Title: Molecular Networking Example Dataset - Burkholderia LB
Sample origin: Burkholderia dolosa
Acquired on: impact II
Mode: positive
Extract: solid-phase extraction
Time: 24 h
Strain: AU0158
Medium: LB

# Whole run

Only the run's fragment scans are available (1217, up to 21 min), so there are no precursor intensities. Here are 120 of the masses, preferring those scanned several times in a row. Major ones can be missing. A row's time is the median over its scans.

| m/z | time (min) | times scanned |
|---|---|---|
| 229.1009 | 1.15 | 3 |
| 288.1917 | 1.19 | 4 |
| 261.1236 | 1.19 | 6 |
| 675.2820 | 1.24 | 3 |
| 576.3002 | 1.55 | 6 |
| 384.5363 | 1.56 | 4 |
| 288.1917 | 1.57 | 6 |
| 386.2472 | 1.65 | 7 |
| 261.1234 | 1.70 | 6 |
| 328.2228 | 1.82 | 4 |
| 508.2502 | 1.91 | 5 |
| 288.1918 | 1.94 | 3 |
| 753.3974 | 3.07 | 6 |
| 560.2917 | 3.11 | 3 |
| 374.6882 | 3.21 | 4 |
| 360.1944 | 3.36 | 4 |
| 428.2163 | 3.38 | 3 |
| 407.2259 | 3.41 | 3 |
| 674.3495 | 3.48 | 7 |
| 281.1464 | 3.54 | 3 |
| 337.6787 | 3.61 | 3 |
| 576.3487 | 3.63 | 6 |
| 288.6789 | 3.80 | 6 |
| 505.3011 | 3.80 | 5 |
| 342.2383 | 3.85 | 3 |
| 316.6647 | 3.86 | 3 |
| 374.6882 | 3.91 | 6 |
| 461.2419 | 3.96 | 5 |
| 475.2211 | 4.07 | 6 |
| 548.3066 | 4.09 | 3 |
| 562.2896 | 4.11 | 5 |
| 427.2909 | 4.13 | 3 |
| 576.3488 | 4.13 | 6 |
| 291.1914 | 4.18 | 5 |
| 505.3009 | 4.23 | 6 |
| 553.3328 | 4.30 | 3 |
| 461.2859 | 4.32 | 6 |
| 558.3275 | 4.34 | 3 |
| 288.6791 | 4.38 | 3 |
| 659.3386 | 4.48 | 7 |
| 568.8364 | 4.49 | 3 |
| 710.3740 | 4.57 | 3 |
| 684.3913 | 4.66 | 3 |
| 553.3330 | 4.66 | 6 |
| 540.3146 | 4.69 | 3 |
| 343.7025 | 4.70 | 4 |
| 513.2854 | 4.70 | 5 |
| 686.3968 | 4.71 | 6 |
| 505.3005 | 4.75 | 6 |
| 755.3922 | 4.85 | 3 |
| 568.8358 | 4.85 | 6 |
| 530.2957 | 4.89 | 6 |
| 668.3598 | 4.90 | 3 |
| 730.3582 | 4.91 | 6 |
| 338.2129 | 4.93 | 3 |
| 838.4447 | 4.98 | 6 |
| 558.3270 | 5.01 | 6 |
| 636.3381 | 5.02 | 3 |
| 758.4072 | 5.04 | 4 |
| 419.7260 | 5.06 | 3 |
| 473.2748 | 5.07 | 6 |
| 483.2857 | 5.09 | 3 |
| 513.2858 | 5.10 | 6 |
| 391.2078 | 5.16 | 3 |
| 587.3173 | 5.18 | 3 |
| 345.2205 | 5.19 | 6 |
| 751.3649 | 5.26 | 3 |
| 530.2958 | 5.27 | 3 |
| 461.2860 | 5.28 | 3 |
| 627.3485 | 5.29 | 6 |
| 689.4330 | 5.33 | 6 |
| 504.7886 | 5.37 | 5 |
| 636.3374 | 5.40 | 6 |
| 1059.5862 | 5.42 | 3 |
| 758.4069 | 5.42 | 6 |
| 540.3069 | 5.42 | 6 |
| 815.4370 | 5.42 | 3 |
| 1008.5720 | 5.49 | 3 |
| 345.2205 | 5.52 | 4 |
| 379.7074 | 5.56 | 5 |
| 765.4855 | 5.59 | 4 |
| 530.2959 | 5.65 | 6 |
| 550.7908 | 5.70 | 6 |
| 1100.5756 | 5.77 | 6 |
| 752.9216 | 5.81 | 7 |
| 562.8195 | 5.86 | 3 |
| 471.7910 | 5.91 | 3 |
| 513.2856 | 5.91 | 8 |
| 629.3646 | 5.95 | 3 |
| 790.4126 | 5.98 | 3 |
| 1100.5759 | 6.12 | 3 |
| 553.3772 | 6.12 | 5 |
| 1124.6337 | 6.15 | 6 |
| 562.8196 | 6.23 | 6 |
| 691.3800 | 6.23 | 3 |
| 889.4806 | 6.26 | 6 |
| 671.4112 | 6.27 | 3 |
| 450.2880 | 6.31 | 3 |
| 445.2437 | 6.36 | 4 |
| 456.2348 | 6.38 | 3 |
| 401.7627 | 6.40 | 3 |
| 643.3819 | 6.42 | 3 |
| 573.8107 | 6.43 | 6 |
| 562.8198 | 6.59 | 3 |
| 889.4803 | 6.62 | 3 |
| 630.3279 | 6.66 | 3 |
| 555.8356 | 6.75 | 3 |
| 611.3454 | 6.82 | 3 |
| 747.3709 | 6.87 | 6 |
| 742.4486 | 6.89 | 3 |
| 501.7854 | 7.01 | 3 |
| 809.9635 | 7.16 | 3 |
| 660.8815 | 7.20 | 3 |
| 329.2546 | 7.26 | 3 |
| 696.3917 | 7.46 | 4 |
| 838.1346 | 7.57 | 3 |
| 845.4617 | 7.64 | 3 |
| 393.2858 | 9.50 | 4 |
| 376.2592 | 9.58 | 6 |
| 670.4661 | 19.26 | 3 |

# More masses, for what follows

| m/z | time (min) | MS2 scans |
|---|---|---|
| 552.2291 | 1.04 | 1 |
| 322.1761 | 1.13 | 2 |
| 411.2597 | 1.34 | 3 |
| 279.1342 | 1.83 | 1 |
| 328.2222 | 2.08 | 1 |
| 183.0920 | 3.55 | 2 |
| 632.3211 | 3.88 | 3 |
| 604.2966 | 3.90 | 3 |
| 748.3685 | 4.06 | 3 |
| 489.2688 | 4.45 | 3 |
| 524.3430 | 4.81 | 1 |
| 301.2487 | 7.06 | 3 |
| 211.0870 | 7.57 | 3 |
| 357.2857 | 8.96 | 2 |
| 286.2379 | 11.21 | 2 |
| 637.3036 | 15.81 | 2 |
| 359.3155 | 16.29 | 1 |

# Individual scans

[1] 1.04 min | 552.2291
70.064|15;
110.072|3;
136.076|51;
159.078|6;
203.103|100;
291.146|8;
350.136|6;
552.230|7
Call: [M+H]+ of C24H33N5O10; a weak lead is CC(NC(=O)C(N)CC(=O)O)C(=O)NC(Cc1ccc(O)cc1)C(=O)N1CCCC1C(=O)NC(CO)C(=O)O or something close to it. Class: Polypeptides.
Candidates for C24H33N5O10 [M+H]+, with the chance of each: CC(NC(=O)C(N)CC(=O)O)C(=O)NC(Cc1ccc(O)cc1)C(=O)N1CCCC1C(=O)NC(CO)C(=O)O (0.24) | NCC(=O)NC(CCC(=O)O)C(=O)NC(Cc1ccc(O)cc1)C(=O)N1CCCC1C(=O)NC(CO)C(=O)O (in silico) (0.03) | none of these (0.73)
Annotated peaks: 136.076 C8H10NO+ | 159.078 C6H11N2O3+ | 203.103 C8H15N2O4+ | 350.136 C16H20N3O6+ | 552.230 precursor

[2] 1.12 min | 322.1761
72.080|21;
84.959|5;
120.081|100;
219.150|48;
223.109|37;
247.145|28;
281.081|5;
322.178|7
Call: Likely Val-Phe-Gly, CC(C)C(N)C(=O)NC(Cc1ccccc1)C(=O)NCC(=O)O or a close isomer (C16H23N3O4, [M+H]+).
Annotated peaks: 120.081 C8H10N+ | 219.150 C13H19N2O+ | 223.109 C11H15N2O3+ | 247.145 C14H19N2O2+ | 322.178 precursor

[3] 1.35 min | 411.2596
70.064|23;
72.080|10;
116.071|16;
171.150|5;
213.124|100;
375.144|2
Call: Likely CC(C)C(N)C(=O)NC(C(=O)N1CCCC1C(=O)N1CCCC1C(=O)O)C(C)C or a close isomer (C20H34N4O5, [M+H]+). Class: Polypeptides.
Annotated peaks: 116.071 C5H10NO2+ | 171.150 C9H19N2O+ | 213.124 C10H17N2O3+

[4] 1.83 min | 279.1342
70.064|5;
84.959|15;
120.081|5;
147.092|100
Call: [M+H]+ of C14H18N2O4, probably alpha-ribazole, Cc1cc2ncn(C3OC(CO)C(O)C3O)c2cc1C. Class: Nucleoside and nucleotide analogues.
Candidates for C14H18N2O4 [M+H]+, with the chance of each: alpha-ribazole, Cc1cc2ncn(C3OC(CO)C(O)C3O)c2cc1C (0.81) | none of these (0.19)
Annotated peaks: 120.081 C8H10N+ | 147.092 C9H11N2+ from *n1cnc2cc(C)c(C)cc21

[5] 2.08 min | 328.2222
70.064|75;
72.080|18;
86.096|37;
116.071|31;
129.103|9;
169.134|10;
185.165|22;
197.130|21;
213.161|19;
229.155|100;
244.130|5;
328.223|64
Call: [M+H]+ of C16H29N3O4; a weak lead is Diprotin B, CC(C)CC(NC(=O)C1CCCN1C(=O)C(N)C(C)C)C(=O)O or something close to it. Class: Carboxylic acids and derivatives.
Candidates for C16H29N3O4 [M+H]+, with the chance of each: Diprotin B, CC(C)CC(NC(=O)C1CCCN1C(=O)C(N)C(C)C)C(=O)O (0.30) | CCC(C)C(NC(=O)C1CCCN1C(=O)C(N)C(C)C)C(=O)O (0.11) | none of these (0.59)
Annotated peaks: 86.096 C5H12N+ | 116.071 C5H10NO2+ | 129.103 C6H13N2O+ | 169.134 C9H17N2O+ | 185.165 C10H21N2O+ | 197.130 C10H17N2O2+ | 213.161 C11H21N2O2+ | 229.155 C11H21N2O3+ | 244.130 C10H18N3O4+ | 328.223 precursor

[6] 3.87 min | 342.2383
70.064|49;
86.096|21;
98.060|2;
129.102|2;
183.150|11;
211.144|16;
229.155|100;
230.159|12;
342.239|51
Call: Level 2: diprotin A | C17H31N3O4 | [M+H]+ | CCC(C)C(N)C(=O)N1CCCC1C(=O)NC(C(=O)O)C(C)CC Regioisomers cannot be ruled out by MS2.
Annotated peaks: 86.096 C5H12N+ | 98.060 C5H8NO+ | 129.102 C6H13N2O+ | 183.150 C10H19N2O+ | 211.144 C11H19N2O2+ | 229.155 C11H21N2O3+ | 342.239 precursor

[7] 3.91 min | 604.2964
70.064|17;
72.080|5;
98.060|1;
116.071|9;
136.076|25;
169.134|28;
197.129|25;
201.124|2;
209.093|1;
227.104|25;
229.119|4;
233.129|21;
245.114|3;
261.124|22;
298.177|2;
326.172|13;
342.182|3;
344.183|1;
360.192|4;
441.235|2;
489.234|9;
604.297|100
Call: Likely beta-casochemotide-1, CC(C)C(NC(=O)C1CCCN1C(=O)C(N)Cc1ccc(O)cc1)C(=O)NC(CCC(=O)O)C(=O)N1CCCC1C(=O)O or a close isomer (C29H41N5O9, [M+H]+).
Annotated peaks: 98.060 C5H8NO+ | 116.071 C5H10NO2+ | 136.076 C8H10NO+ | 169.134 C9H17N2O+ | 197.129 C10H17N2O2+ | 201.124 C9H17N2O3+ | 209.093 C10H13N2O3+ | 227.104 C10H15N2O4+ | 229.119 C10H17N2O4+ | 233.129 C13H17N2O2+ | 245.114 C10H17N2O5+ | 261.124 C14H17N2O3+ | 298.177 C14H24N3O4+ | 326.172 C15H24N3O5+ | 342.182 C19H24N3O3+ | 344.183 C15H26N3O6+ | 360.192 C19H26N3O4+ | 441.235 C20H33N4O7+ | 489.234 C24H33N4O7+ | 604.297 precursor

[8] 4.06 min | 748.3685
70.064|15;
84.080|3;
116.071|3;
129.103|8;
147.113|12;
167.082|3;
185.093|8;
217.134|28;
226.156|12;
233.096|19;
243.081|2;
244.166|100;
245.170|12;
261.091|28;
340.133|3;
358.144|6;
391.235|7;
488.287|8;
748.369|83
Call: Likely CSCCC(NC(=O)C(N)CCC(=O)O)C(=O)N1CCCC1C(=O)NC(Cc1ccccc1)C(=O)N1CCCC1C(=O)NC(CCCCN)C(=O)O or a close isomer (C35H53N7O9S, [M+H]+). Class: Polypeptides.
Annotated peaks: 129.103 C6H13N2O+ | 147.113 C6H15N2O2+ | 185.093 C8H13N2O3+ | 217.134 C13H17N2O+ | 226.156 C11H20N3O2+ | 244.166 C11H22N3O3+ | 748.369 precursor

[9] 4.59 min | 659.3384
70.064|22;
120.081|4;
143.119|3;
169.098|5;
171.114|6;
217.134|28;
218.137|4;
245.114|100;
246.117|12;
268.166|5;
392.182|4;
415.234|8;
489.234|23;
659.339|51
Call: Likely CC(NC(=O)C(N)C(C)C)C(=O)N1CCCC1C(=O)NC(Cc1ccccc1)C(=O)N1CCCC1C(=O)NC(CCC(=O)O)C(=O)O or a close isomer (C32H46N6O9, [M+H]+).
Annotated peaks: 169.098 C8H13N2O2+ | 171.114 C8H15N2O2+ | 217.134 C13H17N2O+ | 268.166 C13H22N3O3+ | 489.234 C24H33N4O7+ | 659.339 precursor

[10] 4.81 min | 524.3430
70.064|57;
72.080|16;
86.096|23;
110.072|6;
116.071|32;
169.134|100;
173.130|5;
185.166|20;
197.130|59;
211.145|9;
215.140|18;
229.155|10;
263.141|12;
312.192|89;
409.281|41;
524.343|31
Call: [M+H]+ of C26H45N5O6; a weak lead is CC(C)CC(NC(=O)C(N)C(C)C)C(=O)N1CCCC1C(=O)NC(C(=O)N1CCCC1C(=O)O)C(C)C or something close to it. Class: Polypeptides.
Annotated peaks: 70.064 C4H8N+ | 72.080 C4H10N+ | 86.096 C5H12N+ | 110.072 C5H8N3+ | 116.071 C5H10NO2+ | 169.134 C9H17N2O+ | 173.130 C8H17N2O2+ | 185.166 C10H21N2O+ | 197.130 C10H17N2O2+ | 211.145 C11H19N2O2+ | 215.140 C10H19N2O3+ | 229.155 C11H21N2O3+ | 312.192 C15H26N3O4+ | 409.281 C21H37N4O4+ | 524.343 precursor

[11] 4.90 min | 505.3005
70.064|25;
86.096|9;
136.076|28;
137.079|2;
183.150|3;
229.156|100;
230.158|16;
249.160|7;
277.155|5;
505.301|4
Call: [M+H]+ of C26H40N4O6; a weak lead is CCC(C)C(NC(=O)C1CCCN1C(=O)C(NC(=O)C(N)Cc1ccc(O)cc1)C(C)CC)C(=O)O or something close to it.
Annotated peaks: 86.096 C5H12N+ | 136.076 C8H10NO+ | 229.156 C11H21N2O3+ | 249.160 C14H21N2O2+ | 277.155 C15H21N2O3+ | 505.301 precursor

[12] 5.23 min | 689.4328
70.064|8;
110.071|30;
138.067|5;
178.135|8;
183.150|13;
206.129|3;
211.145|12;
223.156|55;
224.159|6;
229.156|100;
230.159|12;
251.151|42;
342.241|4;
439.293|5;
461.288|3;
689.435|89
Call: [M+H]+ of C34H56N8O7; a weak lead is CC(C)CC(NC(=O)C1CCCN1C(=O)C(CC(C)C)NC(=O)C1CCCN1C(=O)C(CC(C)C)NC(=O)C(N)Cc1cnc[nH]1)C(=O)O or something close to it.
Candidates for C34H56N8O7 [M+H]+, with the chance of each: CC(C)CC(NC(=O)C1CCCN1C(=O)C(CC(C)C)NC(=O)C1CCCN1C(=O)C(CC(C)C)NC(=O)C(N)Cc1cnc[nH]1)C(=O)O (0.31) | CC(C)CC(N)C(=O)NC(Cc1cnc[nH]1)C(=O)NC(CC(C)C)C(=O)N1CCCC1C(=O)NC(CC(C)C)C(=O)N1CCCC1C(=O)O (0.04) | none of these (0.65)
Annotated peaks: 110.071 C5H8N3+ | 138.067 C6H8N3O+ | 178.135 C10H16N3+ | 183.150 C10H19N2O+ | 211.145 C11H19N2O2+ | 223.156 C11H19N4O+ | 229.156 C11H21N2O3+ | 251.151 C12H19N4O2+ | 689.435 precursor

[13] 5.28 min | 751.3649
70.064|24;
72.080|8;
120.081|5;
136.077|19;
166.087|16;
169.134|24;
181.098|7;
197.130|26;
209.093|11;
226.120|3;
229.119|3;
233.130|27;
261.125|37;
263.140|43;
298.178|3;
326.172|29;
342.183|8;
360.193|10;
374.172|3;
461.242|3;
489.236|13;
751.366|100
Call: Likely CC(C)C(NC(=O)C1CCCN1C(=O)C(N)Cc1ccc(O)cc1)C(=O)NC(CCC(=O)O)C(=O)N1CCCC1C(=O)NC(Cc1ccccc1)C(=O)O or a close isomer (C38H50N6O10, [M+H]+). Class: Carboxylic acids and derivatives.
Annotated peaks: 70.064 C4H8N+ | 72.080 C4H10N+ | 120.081 C8H10N+ | 136.077 C8H10NO+ | 166.087 C9H12NO2+ | 169.134 C9H17N2O+ | 181.098 C9H13N2O2+ | 197.130 C10H17N2O2+ | 209.093 C10H13N2O3+ | 226.120 C10H16N3O3+ | 229.119 C10H17N2O4+ | 233.130 C13H17N2O2+ | 261.125 C14H17N2O3+ | 263.140 C14H19N2O3+ | 326.172 C15H24N3O5+ | 342.183 C19H24N3O3+ | 360.193 C19H26N3O4+ | 374.172 C19H24N3O5+ | 489.236 C24H33N4O7+ | 751.366 precursor

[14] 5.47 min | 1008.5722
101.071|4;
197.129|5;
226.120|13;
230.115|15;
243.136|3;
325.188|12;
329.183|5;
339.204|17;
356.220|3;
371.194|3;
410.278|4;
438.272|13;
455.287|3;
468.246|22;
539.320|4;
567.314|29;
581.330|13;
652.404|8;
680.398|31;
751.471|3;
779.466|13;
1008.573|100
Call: [M+H]+ of C46H77N11O14; a weak lead is CCC(C)C(NC(=O)C(CCC(=O)O)NC(=O)C(CC(C)C)NC(=O)C(CCC(N)=O)NC(=O)C1CCCN1C(=O)C(N)C(C)C)C(=O)NC(C(=O)N1CCCC1C(=O)NC(CC(N)=O)C(=O)O)C(C)C or something close to it.
Candidates for C46H77N11O14 [M+H]+, with the chance of each: CCC(C)C(NC(=O)C(CCC(=O)O)NC(=O)C(CC(C)C)NC(=O)C(CCC(N)=O)NC(=O)C1CCCN1C(=O)C(N)C(C)C)C(=O)NC(C(=O)N1CCCC1C(=O)NC(CC(N)=O)C(=O)O)C(C)C (0.26) | none of these (0.74)
Annotated peaks: 101.071 C4H9N2O+ | 197.129 C10H17N2O2+ | 226.120 C10H16N3O3+ | 243.136 C12H15N6+ | 1008.573 precursor

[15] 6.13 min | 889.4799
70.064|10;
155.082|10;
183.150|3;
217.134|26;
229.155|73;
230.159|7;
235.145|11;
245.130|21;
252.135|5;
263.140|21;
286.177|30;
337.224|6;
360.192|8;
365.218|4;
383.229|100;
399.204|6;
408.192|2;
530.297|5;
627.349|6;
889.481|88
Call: [M+H]+ of C46H64N8O10; a weak lead is CCC(C)C(NC(=O)C1CCCN1C(=O)CNC(=O)C1CCCN1C(=O)C(Cc1ccccc1)NC(=O)C1CCCN1C(=O)C(Cc1ccc(O)cc1)NC(=O)C(N)C(C)C)C(=O)O or something close to it.
Candidates for C46H64N8O10 [M+H]+, with the chance of each: CCC(C)C(NC(=O)C1CCCN1C(=O)CNC(=O)C1CCCN1C(=O)C(Cc1ccccc1)NC(=O)C1CCCN1C(=O)C(Cc1ccc(O)cc1)NC(=O)C(N)C(C)C)C(=O)O (0.37) | CCC(C)C(NC(=O)C1CCCN1C(=O)CNC(=O)C1CCCN1C(=O)C(Cc1ccccc1)NC(=O)C1CCCN1C(=O)C(NC(=O)C(N)Cc1ccc(O)cc1)C(C)C)C(=O)O (in silico) (0.03) | none of these (0.60)
Annotated peaks: 155.082 C7H11N2O2+ | 217.134 C13H17N2O+ | 229.155 C11H21N2O3+ | 235.145 C13H19N2O2+ | 245.130 C14H17N2O2+ | 252.135 C12H18N3O3+ | 263.140 C14H19N2O3+ | 286.177 C13H24N3O4+ | 360.192 C19H26N3O4+ | 889.481 precursor

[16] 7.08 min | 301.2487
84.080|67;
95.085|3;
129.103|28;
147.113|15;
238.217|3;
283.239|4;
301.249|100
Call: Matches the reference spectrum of Lys-C10:0. Formula C16H32N2O3, ion [M+H]+, structure CCCCCCCCCC(=O)NC(CCCCN)C(=O)O. Could also be C10:0 N-Acyl Lysine (CCCCCCCCCC(=O)NCCCCC(N)C(=O)O).
Annotated peaks: 84.080 C5H10N+ | 95.085 C7H11+ | 129.103 C6H13N2O+ | 147.113 C6H15N2O2+ | 238.217 C15H28NO+ | 283.239 C16H31N2O2+ | 301.249 precursor

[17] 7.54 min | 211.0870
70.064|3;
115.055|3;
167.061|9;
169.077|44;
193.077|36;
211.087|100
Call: [M+H]+ of C13H10N2O, probably 1-acetyl beta carboline, CC(=O)c1nccc2c1[nH]c1ccccc12.
Candidates for C13H10N2O [M+H]+, with the chance of each: 1-acetyl beta carboline, CC(=O)c1nccc2c1[nH]c1ccccc12 (0.74) | 1-(3H-benzo[e]benzimidazol-2-yl)ethanone, CC(=O)c1nc2c(ccc3ccccc32)[nH]1 (0.05) | none of these (0.21)
Annotated peaks: 115.055 C9H7+ | 167.061 C11H7N2+ | 169.077 C11H9N2+ | 193.077 C13H9N2+ | 211.087 precursor

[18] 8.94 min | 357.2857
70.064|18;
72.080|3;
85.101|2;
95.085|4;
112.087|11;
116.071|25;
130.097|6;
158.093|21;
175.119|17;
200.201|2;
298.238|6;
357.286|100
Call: [M+H]+ of C18H36N4O3; a weak lead is Arg-C12:0, CCCCCCCCCCCC(=O)NC(CCCNC(=N)N)C(=O)O or something close to it.
Annotated peaks: 85.101 C6H13+ | 95.085 C7H11+ | 112.087 C5H10N3+ | 116.071 C5H10NO2+ | 130.097 C5H12N3O+ | 158.093 C6H12N3O2+ | 175.119 C6H15N4O2+ | 200.201 C12H26NO+ | 298.238 C17H32NO3+ | 357.286 precursor

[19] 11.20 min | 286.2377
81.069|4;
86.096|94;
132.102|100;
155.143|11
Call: [M+H]+ of C16H31NO3; a weak lead is 2-(decanoylamino)hexanoic acid, CCCCCCCCCC(=O)NC(CCCC)C(=O)O or something close to it.
Annotated peaks: 86.096 C5H12N+ | 132.102 C6H14NO2+ | 155.143 C10H19O+

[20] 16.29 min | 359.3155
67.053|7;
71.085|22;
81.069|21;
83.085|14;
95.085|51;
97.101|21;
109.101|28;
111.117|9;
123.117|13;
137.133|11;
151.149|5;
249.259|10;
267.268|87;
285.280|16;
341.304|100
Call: Tentative: MG 18:0 (C21H42O4, [M+H]+). Branching and the place of the chain on the backbone are not determined.
Annotated peaks: 81.069 C6H9+ | 83.085 C6H11+ | 95.085 C7H11+ | 97.101 C7H13+ | 109.101 C8H13+ | 111.117 C8H15+ | 123.117 C9H15+ | 137.133 C10H17+ | 151.149 C11H19+ | 249.259 C18H33+ | 267.268 C18H35O+ | 285.280 C18H37O2+ | 341.304 C21H41O3+

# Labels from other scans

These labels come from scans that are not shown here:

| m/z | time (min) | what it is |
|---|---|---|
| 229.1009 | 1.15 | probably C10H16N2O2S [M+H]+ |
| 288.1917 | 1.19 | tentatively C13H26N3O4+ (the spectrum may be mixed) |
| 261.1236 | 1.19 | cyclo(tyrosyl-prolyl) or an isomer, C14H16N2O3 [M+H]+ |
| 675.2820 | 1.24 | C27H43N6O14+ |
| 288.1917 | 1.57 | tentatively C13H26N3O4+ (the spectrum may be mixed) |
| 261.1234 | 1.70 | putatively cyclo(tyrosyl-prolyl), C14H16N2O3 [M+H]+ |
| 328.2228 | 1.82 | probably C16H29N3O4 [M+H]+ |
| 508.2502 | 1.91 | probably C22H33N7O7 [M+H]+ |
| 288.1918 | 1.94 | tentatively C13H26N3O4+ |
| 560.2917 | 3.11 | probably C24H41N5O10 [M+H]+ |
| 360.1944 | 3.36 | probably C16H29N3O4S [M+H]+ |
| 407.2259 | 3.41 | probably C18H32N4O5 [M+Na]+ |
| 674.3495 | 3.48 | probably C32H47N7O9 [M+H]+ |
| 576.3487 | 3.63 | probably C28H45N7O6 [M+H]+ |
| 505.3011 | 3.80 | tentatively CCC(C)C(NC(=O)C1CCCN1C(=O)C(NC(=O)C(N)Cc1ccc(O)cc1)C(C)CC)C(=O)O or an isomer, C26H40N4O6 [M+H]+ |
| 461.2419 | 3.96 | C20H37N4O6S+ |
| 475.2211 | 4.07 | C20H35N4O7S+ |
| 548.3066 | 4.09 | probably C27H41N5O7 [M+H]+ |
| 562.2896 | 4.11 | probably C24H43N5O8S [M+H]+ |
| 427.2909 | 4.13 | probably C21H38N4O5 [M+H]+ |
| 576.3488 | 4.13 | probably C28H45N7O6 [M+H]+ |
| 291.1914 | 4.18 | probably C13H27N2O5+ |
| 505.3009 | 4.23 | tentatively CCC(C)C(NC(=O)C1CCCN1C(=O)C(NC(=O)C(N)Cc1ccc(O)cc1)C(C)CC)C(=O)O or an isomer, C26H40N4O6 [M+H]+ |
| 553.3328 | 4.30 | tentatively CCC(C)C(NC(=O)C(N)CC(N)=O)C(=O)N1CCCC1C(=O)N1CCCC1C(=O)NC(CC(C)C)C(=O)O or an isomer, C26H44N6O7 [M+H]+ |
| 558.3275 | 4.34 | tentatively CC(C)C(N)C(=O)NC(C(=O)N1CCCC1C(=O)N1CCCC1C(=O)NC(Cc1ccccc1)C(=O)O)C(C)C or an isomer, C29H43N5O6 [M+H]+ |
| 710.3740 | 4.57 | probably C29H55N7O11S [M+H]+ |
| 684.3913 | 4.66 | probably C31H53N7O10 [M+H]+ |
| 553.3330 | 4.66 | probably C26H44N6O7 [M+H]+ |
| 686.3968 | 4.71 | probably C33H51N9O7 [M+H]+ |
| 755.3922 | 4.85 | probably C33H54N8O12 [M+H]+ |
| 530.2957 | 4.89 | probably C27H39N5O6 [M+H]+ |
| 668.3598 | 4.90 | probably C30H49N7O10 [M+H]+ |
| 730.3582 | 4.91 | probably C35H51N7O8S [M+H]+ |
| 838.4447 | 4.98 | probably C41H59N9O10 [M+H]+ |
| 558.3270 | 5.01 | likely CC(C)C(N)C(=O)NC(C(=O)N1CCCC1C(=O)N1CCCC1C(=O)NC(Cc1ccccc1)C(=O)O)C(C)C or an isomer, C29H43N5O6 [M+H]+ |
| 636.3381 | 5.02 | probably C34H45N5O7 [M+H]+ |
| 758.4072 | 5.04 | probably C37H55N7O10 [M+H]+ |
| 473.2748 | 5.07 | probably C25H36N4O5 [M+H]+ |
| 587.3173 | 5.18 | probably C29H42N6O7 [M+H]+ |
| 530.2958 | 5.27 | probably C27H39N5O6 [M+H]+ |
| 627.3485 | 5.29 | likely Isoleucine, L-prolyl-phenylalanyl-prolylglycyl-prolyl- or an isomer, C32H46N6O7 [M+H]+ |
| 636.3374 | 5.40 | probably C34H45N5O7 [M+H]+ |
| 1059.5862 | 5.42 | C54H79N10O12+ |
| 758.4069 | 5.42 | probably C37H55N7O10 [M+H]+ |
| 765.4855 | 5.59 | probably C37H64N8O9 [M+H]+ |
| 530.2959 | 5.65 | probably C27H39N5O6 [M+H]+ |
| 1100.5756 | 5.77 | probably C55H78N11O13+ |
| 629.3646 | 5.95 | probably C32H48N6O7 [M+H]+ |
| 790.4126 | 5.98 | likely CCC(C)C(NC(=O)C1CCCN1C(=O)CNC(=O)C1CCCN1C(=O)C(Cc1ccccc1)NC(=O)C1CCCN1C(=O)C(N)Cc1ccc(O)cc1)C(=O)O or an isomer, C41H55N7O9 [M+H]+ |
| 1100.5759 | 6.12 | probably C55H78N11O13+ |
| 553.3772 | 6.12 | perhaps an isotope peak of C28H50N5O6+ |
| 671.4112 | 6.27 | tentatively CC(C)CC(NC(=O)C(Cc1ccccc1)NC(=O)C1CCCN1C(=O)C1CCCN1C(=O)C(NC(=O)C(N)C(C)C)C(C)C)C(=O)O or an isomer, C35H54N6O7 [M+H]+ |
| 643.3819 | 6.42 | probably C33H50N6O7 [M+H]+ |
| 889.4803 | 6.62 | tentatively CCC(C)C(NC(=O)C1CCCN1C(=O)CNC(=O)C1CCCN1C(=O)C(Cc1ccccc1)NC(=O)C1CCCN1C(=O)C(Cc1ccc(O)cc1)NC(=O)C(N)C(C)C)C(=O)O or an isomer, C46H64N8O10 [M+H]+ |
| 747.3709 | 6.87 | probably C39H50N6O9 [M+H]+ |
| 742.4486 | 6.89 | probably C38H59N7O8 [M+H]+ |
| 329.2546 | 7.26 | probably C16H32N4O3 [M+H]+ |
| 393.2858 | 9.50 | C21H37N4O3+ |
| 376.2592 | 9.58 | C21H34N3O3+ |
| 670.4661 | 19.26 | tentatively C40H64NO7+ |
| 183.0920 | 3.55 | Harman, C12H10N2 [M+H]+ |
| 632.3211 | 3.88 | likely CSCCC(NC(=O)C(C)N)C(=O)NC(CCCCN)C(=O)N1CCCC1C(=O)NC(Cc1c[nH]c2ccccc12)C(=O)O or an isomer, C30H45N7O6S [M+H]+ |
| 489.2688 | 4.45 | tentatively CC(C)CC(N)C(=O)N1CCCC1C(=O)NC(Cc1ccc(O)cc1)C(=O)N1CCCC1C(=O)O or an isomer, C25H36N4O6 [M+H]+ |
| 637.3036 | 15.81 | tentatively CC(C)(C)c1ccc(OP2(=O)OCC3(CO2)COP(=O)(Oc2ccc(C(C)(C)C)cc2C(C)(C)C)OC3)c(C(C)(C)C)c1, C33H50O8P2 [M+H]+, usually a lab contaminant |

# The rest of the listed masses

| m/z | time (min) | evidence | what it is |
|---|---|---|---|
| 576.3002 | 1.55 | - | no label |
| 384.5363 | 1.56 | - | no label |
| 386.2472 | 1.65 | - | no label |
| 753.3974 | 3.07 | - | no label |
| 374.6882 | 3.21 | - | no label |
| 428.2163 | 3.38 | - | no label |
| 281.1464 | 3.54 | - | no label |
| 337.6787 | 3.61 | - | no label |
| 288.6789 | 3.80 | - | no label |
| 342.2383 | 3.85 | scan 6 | putatively diprotin A or an isomer, C17H31N3O4 [M+H]+ |
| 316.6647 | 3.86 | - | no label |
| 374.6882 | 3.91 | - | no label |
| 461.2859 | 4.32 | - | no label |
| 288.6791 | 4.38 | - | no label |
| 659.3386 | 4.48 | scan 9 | likely CC(NC(=O)C(N)C(C)C)C(=O)N1CCCC1C(=O)NC(Cc1ccccc1)C(=O)N1CCCC1C(=O)NC(CCC(=O)O)C(=O)O or an isomer, C32H46N6O9 [M+H]+ |
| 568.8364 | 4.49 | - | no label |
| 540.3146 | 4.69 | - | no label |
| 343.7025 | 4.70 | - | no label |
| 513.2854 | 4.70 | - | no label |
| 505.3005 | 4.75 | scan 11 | tentatively CCC(C)C(NC(=O)C1CCCN1C(=O)C(NC(=O)C(N)Cc1ccc(O)cc1)C(C)CC)C(=O)O or an isomer, C26H40N4O6 [M+H]+ |
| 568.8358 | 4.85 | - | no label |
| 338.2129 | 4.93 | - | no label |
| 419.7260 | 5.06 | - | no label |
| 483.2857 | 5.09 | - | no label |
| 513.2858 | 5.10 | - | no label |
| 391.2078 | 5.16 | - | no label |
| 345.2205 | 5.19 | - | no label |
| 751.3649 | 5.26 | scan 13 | likely CC(C)C(NC(=O)C1CCCN1C(=O)C(N)Cc1ccc(O)cc1)C(=O)NC(CCC(=O)O)C(=O)N1CCCC1C(=O)NC(Cc1ccccc1)C(=O)O or an isomer, C38H50N6O10 [M+H]+ |
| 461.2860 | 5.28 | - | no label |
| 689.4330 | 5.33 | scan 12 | tentatively CC(C)CC(NC(=O)C1CCCN1C(=O)C(CC(C)C)NC(=O)C1CCCN1C(=O)C(CC(C)C)NC(=O)C(N)Cc1cnc[nH]1)C(=O)O or an isomer, C34H56N8O7 [M+H]+ |
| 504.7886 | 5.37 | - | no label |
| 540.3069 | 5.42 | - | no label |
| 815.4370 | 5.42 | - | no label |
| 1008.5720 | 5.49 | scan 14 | tentatively CCC(C)C(NC(=O)C(CCC(=O)O)NC(=O)C(CC(C)C)NC(=O)C(CCC(N)=O)NC(=O)C1CCCN1C(=O)C(N)C(C)C)C(=O)NC(C(=O)N1CCCC1C(=O)NC(CC(N)=O)C(=O)O)C(C)C or an isomer, C46H77N11O14 [M+H]+ |
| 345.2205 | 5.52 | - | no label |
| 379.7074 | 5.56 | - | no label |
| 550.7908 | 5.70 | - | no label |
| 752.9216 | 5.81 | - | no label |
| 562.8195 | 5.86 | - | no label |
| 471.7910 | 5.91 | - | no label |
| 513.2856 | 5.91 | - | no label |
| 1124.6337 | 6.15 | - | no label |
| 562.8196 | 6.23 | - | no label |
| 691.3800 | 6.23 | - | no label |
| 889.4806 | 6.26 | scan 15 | tentatively CCC(C)C(NC(=O)C1CCCN1C(=O)CNC(=O)C1CCCN1C(=O)C(Cc1ccccc1)NC(=O)C1CCCN1C(=O)C(Cc1ccc(O)cc1)NC(=O)C(N)C(C)C)C(=O)O or an isomer, C46H64N8O10 [M+H]+ |
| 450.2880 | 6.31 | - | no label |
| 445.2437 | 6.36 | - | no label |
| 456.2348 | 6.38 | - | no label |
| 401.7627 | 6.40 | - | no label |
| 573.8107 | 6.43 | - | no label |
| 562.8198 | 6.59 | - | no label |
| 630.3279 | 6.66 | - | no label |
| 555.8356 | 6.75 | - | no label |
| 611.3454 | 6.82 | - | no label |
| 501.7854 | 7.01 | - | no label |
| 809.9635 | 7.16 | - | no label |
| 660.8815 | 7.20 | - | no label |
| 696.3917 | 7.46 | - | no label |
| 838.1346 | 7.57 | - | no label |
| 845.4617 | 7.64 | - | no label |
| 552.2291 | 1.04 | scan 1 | tentatively CC(NC(=O)C(N)CC(=O)O)C(=O)NC(Cc1ccc(O)cc1)C(=O)N1CCCC1C(=O)NC(CO)C(=O)O or an isomer, C24H33N5O10 [M+H]+ |
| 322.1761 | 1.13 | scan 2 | likely Val-Phe-Gly or an isomer, C16H23N3O4 [M+H]+ |
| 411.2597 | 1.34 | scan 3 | likely CC(C)C(N)C(=O)NC(C(=O)N1CCCC1C(=O)N1CCCC1C(=O)O)C(C)C or an isomer, C20H34N4O5 [M+H]+ |
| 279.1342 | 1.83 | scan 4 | likely alpha-ribazole, C14H18N2O4 [M+H]+ |
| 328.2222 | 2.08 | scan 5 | tentatively Diprotin B or an isomer, C16H29N3O4 [M+H]+ |
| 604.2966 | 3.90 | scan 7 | likely beta-casochemotide-1 or an isomer, C29H41N5O9 [M+H]+ |
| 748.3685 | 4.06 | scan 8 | likely CSCCC(NC(=O)C(N)CCC(=O)O)C(=O)N1CCCC1C(=O)NC(Cc1ccccc1)C(=O)N1CCCC1C(=O)NC(CCCCN)C(=O)O or an isomer, C35H53N7O9S [M+H]+ |
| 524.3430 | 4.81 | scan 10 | tentatively CC(C)CC(NC(=O)C(N)C(C)C)C(=O)N1CCCC1C(=O)NC(C(=O)N1CCCC1C(=O)O)C(C)C or an isomer, C26H45N5O6 [M+H]+ |
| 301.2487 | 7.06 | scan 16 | putatively Lys-C10:0 or an isomer, C16H32N2O3 [M+H]+ |
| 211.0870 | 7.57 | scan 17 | likely 1-acetyl beta carboline, C13H10N2O [M+H]+ |
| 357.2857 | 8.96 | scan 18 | tentatively Arg-C12:0 or an isomer, C18H36N4O3 [M+H]+ |
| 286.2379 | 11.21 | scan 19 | tentatively 2-(decanoylamino)hexanoic acid or an isomer, C16H31NO3 [M+H]+ |
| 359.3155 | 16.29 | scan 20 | tentatively MG 18:0 or an isomer, C21H42O4 [M+H]+ |

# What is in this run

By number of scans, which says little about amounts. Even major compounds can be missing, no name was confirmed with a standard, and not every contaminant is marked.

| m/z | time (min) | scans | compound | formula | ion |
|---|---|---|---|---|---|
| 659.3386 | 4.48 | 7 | likely CC(NC(=O)C(N)C(C)C)C(=O)N1CCCC1C(=O)NC(Cc1ccccc1)C(=O)N1CCCC1C(=O)NC(CCC(=O)O)C(=O)O or an isomer | C32H46N6O9 | [M+H]+ |
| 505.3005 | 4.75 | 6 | tentatively CCC(C)C(NC(=O)C1CCCN1C(=O)C(NC(=O)C(N)Cc1ccc(O)cc1)C(C)CC)C(=O)O or an isomer | C26H40N4O6 | [M+H]+ |
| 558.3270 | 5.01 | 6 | likely CC(C)C(N)C(=O)NC(C(=O)N1CCCC1C(=O)N1CCCC1C(=O)NC(Cc1ccccc1)C(=O)O)C(C)C or an isomer | C29H43N5O6 | [M+H]+ |
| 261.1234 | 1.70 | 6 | putatively cyclo(tyrosyl-prolyl) | C14H16N2O3 | [M+H]+ |
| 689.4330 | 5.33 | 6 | tentatively CC(C)CC(NC(=O)C1CCCN1C(=O)C(CC(C)C)NC(=O)C1CCCN1C(=O)C(CC(C)C)NC(=O)C(N)Cc1cnc[nH]1)C(=O)O or an isomer | C34H56N8O7 | [M+H]+ |
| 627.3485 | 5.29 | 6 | likely Isoleucine, L-prolyl-phenylalanyl-prolylglycyl-prolyl- or an isomer | C32H46N6O7 | [M+H]+ |
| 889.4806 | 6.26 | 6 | tentatively CCC(C)C(NC(=O)C1CCCN1C(=O)CNC(=O)C1CCCN1C(=O)C(Cc1ccccc1)NC(=O)C1CCCN1C(=O)C(Cc1ccc(O)cc1)NC(=O)C(N)C(C)C)C(=O)O or an isomer | C46H64N8O10 | [M+H]+ |
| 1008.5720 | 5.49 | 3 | tentatively CCC(C)C(NC(=O)C(CCC(=O)O)NC(=O)C(CC(C)C)NC(=O)C(CCC(N)=O)NC(=O)C1CCCN1C(=O)C(N)C(C)C)C(=O)NC(C(=O)N1CCCC1C(=O)NC(CC(N)=O)C(=O)O)C(C)C or an isomer | C46H77N11O14 | [M+H]+ |
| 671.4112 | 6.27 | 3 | tentatively CC(C)CC(NC(=O)C(Cc1ccccc1)NC(=O)C1CCCN1C(=O)C1CCCN1C(=O)C(NC(=O)C(N)C(C)C)C(C)C)C(=O)O or an isomer | C35H54N6O7 | [M+H]+ |
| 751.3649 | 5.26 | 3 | likely CC(C)C(NC(=O)C1CCCN1C(=O)C(N)Cc1ccc(O)cc1)C(=O)NC(CCC(=O)O)C(=O)N1CCCC1C(=O)NC(Cc1ccccc1)C(=O)O or an isomer | C38H50N6O10 | [M+H]+ |
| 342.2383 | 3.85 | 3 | putatively diprotin A or an isomer | C17H31N3O4 | [M+H]+ |
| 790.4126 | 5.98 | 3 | likely CCC(C)C(NC(=O)C1CCCN1C(=O)CNC(=O)C1CCCN1C(=O)C(Cc1ccccc1)NC(=O)C1CCCN1C(=O)C(N)Cc1ccc(O)cc1)C(=O)O or an isomer | C41H55N7O9 | [M+H]+ |
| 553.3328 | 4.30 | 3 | tentatively CCC(C)C(NC(=O)C(N)CC(N)=O)C(=O)N1CCCC1C(=O)N1CCCC1C(=O)NC(CC(C)C)C(=O)O or an isomer | C26H44N6O7 | [M+H]+ |
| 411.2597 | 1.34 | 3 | likely CC(C)C(N)C(=O)NC(C(=O)N1CCCC1C(=O)N1CCCC1C(=O)O)C(C)C or an isomer | C20H34N4O5 | [M+H]+ |
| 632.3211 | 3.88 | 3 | likely CSCCC(NC(=O)C(C)N)C(=O)NC(CCCCN)C(=O)N1CCCC1C(=O)NC(Cc1c[nH]c2ccccc12)C(=O)O or an isomer | C30H45N7O6S | [M+H]+ |
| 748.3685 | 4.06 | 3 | likely CSCCC(NC(=O)C(N)CCC(=O)O)C(=O)N1CCCC1C(=O)NC(Cc1ccccc1)C(=O)N1CCCC1C(=O)NC(CCCCN)C(=O)O or an isomer | C35H53N7O9S | [M+H]+ |
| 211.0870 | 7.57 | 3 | likely 1-acetyl beta carboline | C13H10N2O | [M+H]+ |
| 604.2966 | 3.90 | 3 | likely beta-casochemotide-1 or an isomer | C29H41N5O9 | [M+H]+ |
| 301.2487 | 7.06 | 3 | putatively Lys-C10:0 or an isomer | C16H32N2O3 | [M+H]+ |
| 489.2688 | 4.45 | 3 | tentatively CC(C)CC(N)C(=O)N1CCCC1C(=O)NC(Cc1ccc(O)cc1)C(=O)N1CCCC1C(=O)O or an isomer | C25H36N4O6 | [M+H]+ |
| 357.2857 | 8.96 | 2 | tentatively Arg-C12:0 or an isomer | C18H36N4O3 | [M+H]+ |
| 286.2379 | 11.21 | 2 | tentatively 2-(decanoylamino)hexanoic acid or an isomer | C16H31NO3 | [M+H]+ |
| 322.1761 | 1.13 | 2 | likely Val-Phe-Gly or an isomer | C16H23N3O4 | [M+H]+ |
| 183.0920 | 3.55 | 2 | Harman | C12H10N2 | [M+H]+ |
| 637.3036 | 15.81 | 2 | tentatively CC(C)(C)c1ccc(OP2(=O)OCC3(CO2)COP(=O)(Oc2ccc(C(C)(C)C)cc2C(C)(C)C)OC3)c(C(C)(C)C)c1, usually a lab contaminant | C33H50O8P2 | [M+H]+ |
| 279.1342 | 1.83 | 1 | likely alpha-ribazole | C14H18N2O4 | [M+H]+ |
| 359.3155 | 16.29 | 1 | tentatively MG 18:0 or an isomer | C21H42O4 | [M+H]+ |
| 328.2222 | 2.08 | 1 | tentatively Diprotin B or an isomer | C16H29N3O4 | [M+H]+ |
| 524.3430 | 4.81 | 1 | tentatively CC(C)CC(NC(=O)C(N)C(C)C)C(=O)N1CCCC1C(=O)NC(C(=O)N1CCCC1C(=O)O)C(C)C or an isomer | C26H45N5O6 | [M+H]+ |
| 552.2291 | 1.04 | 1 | tentatively CC(NC(=O)C(N)CC(=O)O)C(=O)NC(Cc1ccc(O)cc1)C(=O)N1CCCC1C(=O)NC(CO)C(=O)O or an isomer | C24H33N5O10 | [M+H]+ |